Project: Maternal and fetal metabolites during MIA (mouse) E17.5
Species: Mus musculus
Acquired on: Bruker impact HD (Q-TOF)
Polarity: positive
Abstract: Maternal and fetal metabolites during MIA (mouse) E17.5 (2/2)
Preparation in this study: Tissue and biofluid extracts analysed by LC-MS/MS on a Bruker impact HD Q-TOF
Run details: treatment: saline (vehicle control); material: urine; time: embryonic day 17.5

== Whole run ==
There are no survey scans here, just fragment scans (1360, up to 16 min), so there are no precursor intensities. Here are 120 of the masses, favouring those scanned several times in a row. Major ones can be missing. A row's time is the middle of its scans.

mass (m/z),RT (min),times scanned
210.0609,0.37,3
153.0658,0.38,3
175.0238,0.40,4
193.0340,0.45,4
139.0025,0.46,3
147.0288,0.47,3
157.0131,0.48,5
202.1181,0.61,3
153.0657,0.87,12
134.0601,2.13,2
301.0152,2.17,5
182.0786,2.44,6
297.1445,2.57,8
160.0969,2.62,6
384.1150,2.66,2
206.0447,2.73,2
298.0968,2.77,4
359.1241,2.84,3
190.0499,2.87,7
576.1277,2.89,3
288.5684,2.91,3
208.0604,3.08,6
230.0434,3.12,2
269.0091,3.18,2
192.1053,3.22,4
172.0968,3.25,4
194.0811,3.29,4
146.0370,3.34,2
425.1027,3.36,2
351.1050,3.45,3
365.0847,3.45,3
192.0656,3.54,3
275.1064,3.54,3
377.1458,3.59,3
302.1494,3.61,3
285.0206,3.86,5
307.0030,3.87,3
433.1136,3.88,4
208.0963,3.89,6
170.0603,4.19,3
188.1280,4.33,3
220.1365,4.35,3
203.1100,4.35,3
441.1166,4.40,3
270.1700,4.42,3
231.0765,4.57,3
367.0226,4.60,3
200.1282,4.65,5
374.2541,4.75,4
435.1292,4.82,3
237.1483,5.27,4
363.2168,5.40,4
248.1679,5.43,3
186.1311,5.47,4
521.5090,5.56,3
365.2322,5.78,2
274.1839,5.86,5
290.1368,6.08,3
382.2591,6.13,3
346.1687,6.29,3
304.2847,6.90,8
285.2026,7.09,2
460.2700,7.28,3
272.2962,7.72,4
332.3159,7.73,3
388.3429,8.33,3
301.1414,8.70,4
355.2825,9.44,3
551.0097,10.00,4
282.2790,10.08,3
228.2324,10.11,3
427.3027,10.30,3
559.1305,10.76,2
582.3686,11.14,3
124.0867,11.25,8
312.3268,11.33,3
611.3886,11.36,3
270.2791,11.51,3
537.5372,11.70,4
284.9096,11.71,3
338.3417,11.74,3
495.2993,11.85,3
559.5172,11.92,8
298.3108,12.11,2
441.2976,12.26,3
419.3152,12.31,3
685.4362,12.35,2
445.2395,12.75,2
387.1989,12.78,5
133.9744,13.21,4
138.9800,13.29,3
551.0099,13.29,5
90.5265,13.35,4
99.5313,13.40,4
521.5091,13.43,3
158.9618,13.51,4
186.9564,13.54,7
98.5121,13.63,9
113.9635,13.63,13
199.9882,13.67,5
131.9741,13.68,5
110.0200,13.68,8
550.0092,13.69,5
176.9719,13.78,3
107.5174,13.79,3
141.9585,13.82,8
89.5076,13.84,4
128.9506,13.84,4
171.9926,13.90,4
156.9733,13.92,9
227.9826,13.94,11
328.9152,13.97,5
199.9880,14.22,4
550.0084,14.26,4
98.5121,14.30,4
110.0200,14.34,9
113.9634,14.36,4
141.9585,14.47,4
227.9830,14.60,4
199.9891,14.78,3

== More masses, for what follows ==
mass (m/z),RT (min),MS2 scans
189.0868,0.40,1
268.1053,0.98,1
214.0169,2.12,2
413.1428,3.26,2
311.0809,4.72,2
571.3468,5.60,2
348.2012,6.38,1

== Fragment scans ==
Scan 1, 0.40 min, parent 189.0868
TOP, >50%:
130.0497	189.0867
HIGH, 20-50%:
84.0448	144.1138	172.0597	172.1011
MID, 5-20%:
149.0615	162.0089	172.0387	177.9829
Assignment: [M+H]+ of C7H12N2O4; best candidate, uncertain: Aceglutamide, CC(=O)NC(CCC(N)=O)C(=O)O.

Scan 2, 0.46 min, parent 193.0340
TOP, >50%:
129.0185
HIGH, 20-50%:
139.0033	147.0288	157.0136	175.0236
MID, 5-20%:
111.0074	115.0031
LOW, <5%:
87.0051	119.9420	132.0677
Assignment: C6H8O7, seen as [M+H]+. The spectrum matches Citric acid, O=C(O)CC(O)(CC(=O)O)C(=O)O (MSI level 2).
Fragment ions: 175.0236: C6H7O6+ (loss of H2O); 157.0136: C6H5O5+ (loss of 2 H2O); 147.0288: C5H7O5+ (loss of CH2O2); 129.0185: C5H5O4+ (loss of CH2O2 + H2O); 111.0074: C5H3O3+

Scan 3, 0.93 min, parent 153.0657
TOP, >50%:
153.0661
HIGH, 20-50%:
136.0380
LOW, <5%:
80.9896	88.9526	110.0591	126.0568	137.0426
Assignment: Ion C7H9N2O2+, likely [M+H]+ of C7H8N2O2; structure open. Confidence 0.93.
Fragment ions: 153.0661: precursor; 136.0380: C7H6NO2+ (loss of NH3); 110.0591: C6H8NO+ (loss of HNCO)

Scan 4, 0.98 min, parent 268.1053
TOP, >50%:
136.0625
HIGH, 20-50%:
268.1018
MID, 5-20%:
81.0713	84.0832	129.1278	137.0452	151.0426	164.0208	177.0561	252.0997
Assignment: Tentatively Adenosine, Nc1ncnc2c1ncn2C1OC(CO)C(O)C1O or a related isomer (C10H13N5O4, [M+H]+). Confidence 0.63.
Candidates for C10H13N5O4 [M+H]+, with the chance of each: Adenosine, Nc1ncnc2c1ncn2C1OC(CO)C(O)C1O: 0.27; 2-(6-aminopurin-9-yl)-5-methoxyoxolane-3,4-diol, COC1OC(n2cnc3c(N)ncnc32)C(O)C1O: 0.06; none of these: 0.67
Fragment ions: 268.1018: precursor; 137.0452: C5H5N4O+; 136.0625: C5H6N5+

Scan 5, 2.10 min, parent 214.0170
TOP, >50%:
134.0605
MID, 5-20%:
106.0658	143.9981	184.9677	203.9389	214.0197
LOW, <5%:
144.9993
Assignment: [M+H]+ of C8H7NO4S; best candidate, uncertain: Indoxyl sulfate, O=S(=O)(O)Oc1c[nH]c2ccccc12. Confidence 0.61.
Candidates for C8H7NO4S [M+H]+, with the chance of each: Indoxyl sulfate, O=S(=O)(O)Oc1c[nH]c2ccccc12: 0.61; none of these: 0.39
Fragment ions: 134.0605: C8H8NO+ (loss of SO3); 106.0658: C7H8N+

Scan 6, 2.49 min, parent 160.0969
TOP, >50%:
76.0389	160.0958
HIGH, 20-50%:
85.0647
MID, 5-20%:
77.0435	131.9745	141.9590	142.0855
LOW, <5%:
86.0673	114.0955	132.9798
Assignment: Ion C7H14NO3+, likely [M+H]+ of C7H13NO3; structure open. A better scan would help confirm this. Confidence 0.92.
Candidates for C7H13NO3 [M+H]+, with the chance of each: Gly-C5:0, CCCCC(=O)NCC(=O)O: 0.06; Isovalerylglycine, CC(C)CC(=O)NCC(=O)O: 0.06; none of these: 0.88
Fragment ions: 160.0958: precursor; 142.0855: C7H12NO2+ (loss of H2O); 85.0647: C5H9O+ (loss of C2H5NO2); 76.0389: C2H6NO2+ (loss of C5H8O)

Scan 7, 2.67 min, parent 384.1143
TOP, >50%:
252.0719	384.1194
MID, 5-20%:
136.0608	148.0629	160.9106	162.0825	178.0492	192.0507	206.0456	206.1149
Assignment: Tentative: S-N6-succinyladenosine (C14H17N5O8, [M+H]+), O=C(O)CC(Nc1ncnc2c1ncn2C1OC(CO)C(O)C1O)C(=O)O, or a close isomer.

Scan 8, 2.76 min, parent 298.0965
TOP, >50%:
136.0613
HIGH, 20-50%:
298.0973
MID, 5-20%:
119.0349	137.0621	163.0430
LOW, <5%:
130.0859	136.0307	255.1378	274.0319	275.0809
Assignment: Tentatively 5'-methylthioadenosine, CSCC1OC(n2cnc3c(N)ncnc32)C(O)C1O or a related isomer (C11H15N5O3S, [M+H]+). Confidence 0.61.
Candidates for C11H15N5O3S [M+H]+, with the chance of each: 5'-methylthioadenosine, CSCC1OC(n2cnc3c(N)ncnc32)C(O)C1O: 0.35; none of these: 0.65
Fragment ions: 298.0973: precursor; 163.0430: C6H11O3S+; 136.0613: C5H6N5+; 119.0349: C5H3N4+

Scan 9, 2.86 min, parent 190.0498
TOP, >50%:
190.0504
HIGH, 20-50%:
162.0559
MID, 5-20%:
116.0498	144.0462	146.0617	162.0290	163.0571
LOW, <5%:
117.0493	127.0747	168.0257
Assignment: Ion C10H8NO3+, likely [M+H]+ of C10H7NO3; structure open. Confidence 0.99.
Fragment ions: 190.0504: precursor; 162.0559: C9H8NO2+ (loss of CO); 116.0498: C8H6N+ (loss of C2H2O3)

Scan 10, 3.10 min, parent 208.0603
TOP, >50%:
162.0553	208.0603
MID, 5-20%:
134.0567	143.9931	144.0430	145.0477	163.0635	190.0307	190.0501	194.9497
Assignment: Ion C10H10NO4+, likely [M+H]+ of C10H9NO4; structure open. Confidence 0.93.
Candidates for C10H9NO4 [M+H]+, with the chance of each: 2-(6-hydroxy-2-oxo-1,3-dihydroindol-3-yl)acetic acid, O=C(O)CC1C(=O)Nc2cc(O)ccc21: 0.08; 2-(7-hydroxy-2-oxo-1,3-dihydroindol-3-yl)acetic acid, O=C(O)CC1C(=O)Nc2c(O)cccc21: 0.07; 2-(5-hydroxy-2-oxo-1,3-dihydroindol-3-yl)acetic acid, O=C(O)CC1C(=O)Nc2ccc(O)cc21 (in silico): 0.05; none of these: 0.80
Fragment ions: 208.0603: precursor; 190.0501: C10H8NO3+ (loss of H2O); 162.0553: C9H8NO2+ (loss of CH2O2)

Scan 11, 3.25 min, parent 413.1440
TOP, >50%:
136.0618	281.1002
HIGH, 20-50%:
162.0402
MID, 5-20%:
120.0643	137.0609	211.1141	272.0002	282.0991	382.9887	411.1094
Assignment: [M+H]+ of C15H20N6O8; probably N6-Threonylcarbamoyladenosine, CC(O)C(NC(=O)Nc1ncnc2c1ncn2C1OC(CO)C(O)C1O)C(=O)O or a near isomer. Confidence 0.87.
Candidates for C15H20N6O8 [M+H]+, with the chance of each: N6-Threonylcarbamoyladenosine, CC(O)C(NC(=O)Nc1ncnc2c1ncn2C1OC(CO)C(O)C1O)C(=O)O: 0.40; none of these: 0.60
Fragment ions: 281.1002: C10H13N6O4+; 137.0609: C8H9O2+

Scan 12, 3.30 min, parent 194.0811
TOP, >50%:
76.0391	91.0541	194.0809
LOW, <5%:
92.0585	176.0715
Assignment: Level 2: Phenylacetylglycine | C10H11NO3 | [M+H]+ | O=C(O)CNC(=O)Cc1ccccc1.
Fragment ions: 194.0809: precursor; 176.0715: C10H10NO2+ (loss of H2O); 91.0541: C7H7+ benzyl/tropylium; 76.0391: C2H6NO2+

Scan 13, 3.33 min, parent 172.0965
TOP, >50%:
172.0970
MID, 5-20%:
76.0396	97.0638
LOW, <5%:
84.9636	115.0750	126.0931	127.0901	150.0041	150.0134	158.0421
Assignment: Ion C8H14NO3+, likely [M+H]+ of C8H13NO3; structure open.

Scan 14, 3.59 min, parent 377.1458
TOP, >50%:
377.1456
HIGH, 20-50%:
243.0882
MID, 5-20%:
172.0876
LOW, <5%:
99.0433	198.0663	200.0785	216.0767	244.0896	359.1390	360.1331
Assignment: C17H20N4O6, seen as [M+H]+. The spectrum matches Riboflavin, Cc1cc2nc3c(=O)[nH]c(=O)nc-3n(CC(O)C(O)C(O)CO)c2cc1C (MSI level 2). No standard was run, so an isomer is possible.
Fragment ions: 377.1456: precursor; 198.0663: C11H8N3O+; 172.0876: C10H10N3+; 99.0433: C5H7O2+

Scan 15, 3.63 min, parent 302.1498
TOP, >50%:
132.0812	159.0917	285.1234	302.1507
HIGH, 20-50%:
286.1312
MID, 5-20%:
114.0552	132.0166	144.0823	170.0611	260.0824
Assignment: [M+H]+ of C16H19N3O3; probably trp-pro, NC(Cc1c[nH]c2ccccc12)C(=O)N1CCCC1C(=O)O or a near isomer. Confidence 0.79.
Fragment ions: 302.1507: precursor; 285.1234: C16H17N2O3+ (loss of NH3); 170.0611: C11H8NO+; 159.0917: C10H11N2+; 132.0812: C9H10N+; 114.0552: C5H8NO2+

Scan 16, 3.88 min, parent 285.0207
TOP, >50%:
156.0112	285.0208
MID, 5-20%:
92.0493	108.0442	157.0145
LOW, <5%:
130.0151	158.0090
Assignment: Neutral formula C10H9ClN4O2S ([M+H]+); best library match Sulfachloropyridazine, SMILES Nc1ccc(S(=O)(=O)Nc2ccc(Cl)nn2)cc1. Could also be Sulfaclozine (Nc1ccc(S(=O)(=O)Nc2cncc(Cl)n2)cc1).
Fragment ions: 285.0208: precursor; 156.0112: C6H6NO2S+; 108.0442: C6H6NO+; 92.0493: C6H6N+

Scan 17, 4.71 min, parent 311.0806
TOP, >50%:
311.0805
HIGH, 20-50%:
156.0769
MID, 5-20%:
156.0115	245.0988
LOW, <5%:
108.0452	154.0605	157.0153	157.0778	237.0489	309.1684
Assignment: Level 3: C12H14N4O4S | [M+H]+ | Sulfadimethoxine or isomer | COc1cc(NS(=O)(=O)c2ccc(N)cc2)nc(OC)n1 Alternative with the same formula: Sulfadoxine (COc1ncnc(NS(=O)(=O)c2ccc(N)cc2)c1OC).
Fragment ions: 311.0805: precursor; 156.0769: C6H10N3O2+; 156.0115: C6H6NO2S+; 154.0605: C6H8N3O2+; 108.0452: C6H6NO+

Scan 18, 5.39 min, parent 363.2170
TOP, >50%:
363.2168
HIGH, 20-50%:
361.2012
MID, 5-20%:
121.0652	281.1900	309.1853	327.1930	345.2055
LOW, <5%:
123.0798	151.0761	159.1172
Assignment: Ion C21H31O5+, likely [M+H]+ of C21H30O5; structure open. Confidence 0.97.
Fragment ions: 363.2168: precursor; 345.2055: C21H29O4+ (loss of H2O); 327.1930: C21H27O3+ (loss of 2 H2O); 309.1853: C21H25O2+ (loss of 3 H2O); 281.1900: C20H25O+; 159.1172: C12H15+; 151.0761: C9H11O2+; 123.0798: C8H11O+; 121.0652: C8H9O+

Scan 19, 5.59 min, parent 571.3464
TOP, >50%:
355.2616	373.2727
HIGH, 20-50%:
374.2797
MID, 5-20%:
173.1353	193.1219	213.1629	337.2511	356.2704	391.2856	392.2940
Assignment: Tentatively CC(CCC(=O)O)C1CCC2C3C(O)CC4CC(OC5OC(CO)C(O)C(O)C5O)CCC4(C)C3CC(O)C12C or a related isomer (C30H50O10, [M+H]+). Confidence 0.52.
Candidates for C30H50O10 [M+H]+, with the chance of each: CC(CCC(=O)O)C1CCC2C3C(O)CC4CC(OC5OC(CO)C(O)C(O)C5O)CCC4(C)C3CC(O)C12C: 0.42; CC(CCC(=O)O)C1CCC2C3C(O)C(O)C4CC(OC5OC(CO)C(O)C(O)C5O)CCC4(C)C3CCC12C: 0.05; CC(CCC(=O)O)C1CCC2C3C(O)CC4CC(O)CCC4(C)C3CC(OC3OC(CO)C(O)C(O)C3O)C12C (in silico): 0.03; none of these: 0.50
Fragment ions: 391.2856: C24H39O4+; 373.2727: C24H37O3+; 213.1629: C16H21+; 193.1219: C12H17O2+

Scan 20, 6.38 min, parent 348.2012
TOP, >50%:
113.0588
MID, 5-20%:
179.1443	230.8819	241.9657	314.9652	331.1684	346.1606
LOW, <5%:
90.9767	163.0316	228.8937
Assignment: [M+NH4]+ of C16H26O7; best candidate, uncertain: Tetraethylene glycol dimethacrylate, C=C(C)C(=O)OCCOCCOCCOCCOC(=O)C(=C)C. Confidence 0.60.
Candidates for C16H26O7 [M+NH4]+, with the chance of each: Tetraethylene glycol dimethacrylate, C=C(C)C(=O)OCCOCCOCCOCCOC(=O)C(=C)C: 0.60; none of these: 0.40
Fragment ions: 179.1443: C12H19O+; 113.0588: C6H9O2+

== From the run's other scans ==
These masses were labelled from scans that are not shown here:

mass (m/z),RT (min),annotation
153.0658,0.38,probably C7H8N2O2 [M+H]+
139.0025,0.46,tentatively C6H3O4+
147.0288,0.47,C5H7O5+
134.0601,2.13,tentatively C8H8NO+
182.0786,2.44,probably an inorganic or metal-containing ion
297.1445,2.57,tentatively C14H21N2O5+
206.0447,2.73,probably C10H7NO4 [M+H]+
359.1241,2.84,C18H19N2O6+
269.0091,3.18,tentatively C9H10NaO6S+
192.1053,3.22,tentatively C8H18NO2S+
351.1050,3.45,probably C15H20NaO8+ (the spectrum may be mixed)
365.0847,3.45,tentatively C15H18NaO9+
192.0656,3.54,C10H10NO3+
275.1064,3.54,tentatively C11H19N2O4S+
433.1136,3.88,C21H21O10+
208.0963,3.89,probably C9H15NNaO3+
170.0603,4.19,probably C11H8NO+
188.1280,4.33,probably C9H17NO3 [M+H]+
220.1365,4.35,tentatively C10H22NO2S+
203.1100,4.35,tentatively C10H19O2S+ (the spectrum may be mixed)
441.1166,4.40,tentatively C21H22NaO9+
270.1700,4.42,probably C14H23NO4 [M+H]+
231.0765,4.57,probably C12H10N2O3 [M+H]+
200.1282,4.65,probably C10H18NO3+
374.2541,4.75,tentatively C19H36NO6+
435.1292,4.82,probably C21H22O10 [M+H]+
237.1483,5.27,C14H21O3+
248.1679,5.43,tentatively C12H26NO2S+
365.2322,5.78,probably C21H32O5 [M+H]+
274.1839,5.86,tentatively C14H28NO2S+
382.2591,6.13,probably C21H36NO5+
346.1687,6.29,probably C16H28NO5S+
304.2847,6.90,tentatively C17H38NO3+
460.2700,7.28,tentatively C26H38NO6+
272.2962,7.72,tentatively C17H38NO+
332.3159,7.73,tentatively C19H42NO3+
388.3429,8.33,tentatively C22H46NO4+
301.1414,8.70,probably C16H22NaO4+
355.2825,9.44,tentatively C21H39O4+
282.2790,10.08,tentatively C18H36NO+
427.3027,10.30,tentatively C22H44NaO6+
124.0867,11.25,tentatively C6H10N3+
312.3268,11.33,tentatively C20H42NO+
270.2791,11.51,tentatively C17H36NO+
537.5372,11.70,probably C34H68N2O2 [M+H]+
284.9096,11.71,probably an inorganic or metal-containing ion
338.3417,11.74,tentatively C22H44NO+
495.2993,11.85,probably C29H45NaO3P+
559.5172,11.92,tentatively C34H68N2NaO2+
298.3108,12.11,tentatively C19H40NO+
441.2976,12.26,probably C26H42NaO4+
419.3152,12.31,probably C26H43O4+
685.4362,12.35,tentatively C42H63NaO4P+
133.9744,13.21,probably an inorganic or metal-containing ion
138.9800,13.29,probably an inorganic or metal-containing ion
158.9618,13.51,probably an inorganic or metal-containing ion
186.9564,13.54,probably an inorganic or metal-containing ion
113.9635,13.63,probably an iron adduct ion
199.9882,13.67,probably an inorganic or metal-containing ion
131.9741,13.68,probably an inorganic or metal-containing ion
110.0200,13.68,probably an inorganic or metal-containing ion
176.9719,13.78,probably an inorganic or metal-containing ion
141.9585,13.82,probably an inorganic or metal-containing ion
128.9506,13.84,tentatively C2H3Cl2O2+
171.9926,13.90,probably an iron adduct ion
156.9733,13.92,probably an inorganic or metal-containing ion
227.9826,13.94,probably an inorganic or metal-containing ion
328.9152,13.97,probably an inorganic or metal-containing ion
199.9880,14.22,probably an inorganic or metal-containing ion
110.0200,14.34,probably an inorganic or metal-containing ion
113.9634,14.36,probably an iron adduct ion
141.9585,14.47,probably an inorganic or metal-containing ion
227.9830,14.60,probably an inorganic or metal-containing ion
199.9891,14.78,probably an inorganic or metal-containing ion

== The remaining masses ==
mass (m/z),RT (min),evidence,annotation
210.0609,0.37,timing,probably [M+NH4]+ of the molecule that gives 193.0340 (putatively Citric acid)
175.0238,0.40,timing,probably [M+H-H2O]+ of the molecule that gives 193.0340 (putatively Citric acid)
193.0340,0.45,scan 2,"putatively Citric acid, C6H8O7 [M+H]+"
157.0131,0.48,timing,probably [M+H-2H2O]+ of the molecule that gives 193.0340 (putatively Citric acid)
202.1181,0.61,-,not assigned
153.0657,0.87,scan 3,probably C7H8N2O2 [M+H]+
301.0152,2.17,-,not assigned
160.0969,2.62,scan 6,probably C7H13NO3 [M+H]+
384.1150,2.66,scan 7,"tentatively S-N6-succinyladenosine or an isomer, C14H17N5O8 [M+H]+"
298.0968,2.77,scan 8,"tentatively 5'-methylthioadenosine or an isomer, C11H15N5O3S [M+H]+"
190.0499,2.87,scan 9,probably C10H7NO3 [M+H]+
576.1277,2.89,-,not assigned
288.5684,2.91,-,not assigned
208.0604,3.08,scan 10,probably C10H9NO4 [M+H]+
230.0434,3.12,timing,probably [M+Na]+ of the molecule that gives 208.0604 (C10H9NO4)
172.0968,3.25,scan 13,probably C8H13NO3 [M+H]+
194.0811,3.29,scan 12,"putatively Phenylacetylglycine, C10H11NO3 [M+H]+"
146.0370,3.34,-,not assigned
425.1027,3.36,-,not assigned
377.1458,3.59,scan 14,"putatively Riboflavin, C17H20N4O6 [M+H]+"
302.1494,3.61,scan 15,"likely trp-pro or an isomer, C16H19N3O3 [M+H]+"
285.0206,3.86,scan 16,"putatively Sulfachloropyridazine or an isomer, C10H9ClN4O2S [M+H]+, often an added standard"
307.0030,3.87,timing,"probably [M+Na]+ of the molecule that gives 285.0206 (putatively Sulfachloropyridazine or an isomer), often an added standard"
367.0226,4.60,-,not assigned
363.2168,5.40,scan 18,probably C21H30O5 [M+H]+
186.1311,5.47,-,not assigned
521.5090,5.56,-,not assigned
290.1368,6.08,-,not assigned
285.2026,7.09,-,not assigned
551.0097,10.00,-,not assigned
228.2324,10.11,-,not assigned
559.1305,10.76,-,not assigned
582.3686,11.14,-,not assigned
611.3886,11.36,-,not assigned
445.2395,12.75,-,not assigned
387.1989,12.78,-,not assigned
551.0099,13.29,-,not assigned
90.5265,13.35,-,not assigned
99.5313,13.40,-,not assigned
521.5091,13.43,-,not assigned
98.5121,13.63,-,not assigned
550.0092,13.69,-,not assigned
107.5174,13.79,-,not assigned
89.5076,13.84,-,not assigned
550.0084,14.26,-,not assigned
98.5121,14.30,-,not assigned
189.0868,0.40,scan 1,"tentatively Aceglutamide, C7H12N2O4 [M+H]+"
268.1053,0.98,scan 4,"tentatively Adenosine or an isomer, C10H13N5O4 [M+H]+"
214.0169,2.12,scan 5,"tentatively Indoxyl sulfate, C8H7NO4S [M+H]+"
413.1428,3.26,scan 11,"likely N6-Threonylcarbamoyladenosine or an isomer, C15H20N6O8 [M+H]+"
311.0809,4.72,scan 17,"tentatively Sulfadimethoxine or an isomer, C12H14N4O4S [M+H]+, often an added standard"
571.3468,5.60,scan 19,"tentatively CC(CCC(=O)O)C1CCC2C3C(O)CC4CC(OC5OC(CO)C(O)C(O)C5O)CCC4(C)C3CC(O)C12C or an isomer, C30H50O10 [M+H]+"
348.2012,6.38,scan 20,"tentatively Tetraethylene glycol dimethacrylate, C16H26O7 [M+NH4]+, usually a lab contaminant"

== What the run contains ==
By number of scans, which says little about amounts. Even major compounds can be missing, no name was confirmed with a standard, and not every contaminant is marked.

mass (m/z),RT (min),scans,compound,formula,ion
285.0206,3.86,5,"putatively Sulfachloropyridazine or an isomer, often an added standard",C10H9ClN4O2S,[M+H]+
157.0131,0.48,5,putatively Citric acid,C6H8O7,probably [M+H-2H2O]+
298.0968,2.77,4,tentatively 5'-methylthioadenosine or an isomer,C11H15N5O3S,[M+H]+
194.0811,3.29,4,putatively Phenylacetylglycine,C10H11NO3,[M+H]+
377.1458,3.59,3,putatively Riboflavin,C17H20N4O6,[M+H]+
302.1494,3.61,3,likely trp-pro or an isomer,C16H19N3O3,[M+H]+
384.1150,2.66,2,tentatively S-N6-succinyladenosine or an isomer,C14H17N5O8,[M+H]+
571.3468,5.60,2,tentatively CC(CCC(=O)O)C1CCC2C3C(O)CC4CC(OC5OC(CO)C(O)C(O)C5O)CCC4(C)C3CC(O)C12C or an isomer,C30H50O10,[M+H]+
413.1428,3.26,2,likely N6-Threonylcarbamoyladenosine or an isomer,C15H20N6O8,[M+H]+
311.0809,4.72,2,"tentatively Sulfadimethoxine or an isomer, often an added standard",C12H14N4O4S,[M+H]+
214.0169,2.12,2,tentatively Indoxyl sulfate,C8H7NO4S,[M+H]+
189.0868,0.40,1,tentatively Aceglutamide,C7H12N2O4,[M+H]+
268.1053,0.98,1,tentatively Adenosine or an isomer,C10H13N5O4,[M+H]+
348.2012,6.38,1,"tentatively Tetraethylene glycol dimethacrylate, usually a lab contaminant",C16H26O7,[M+NH4]+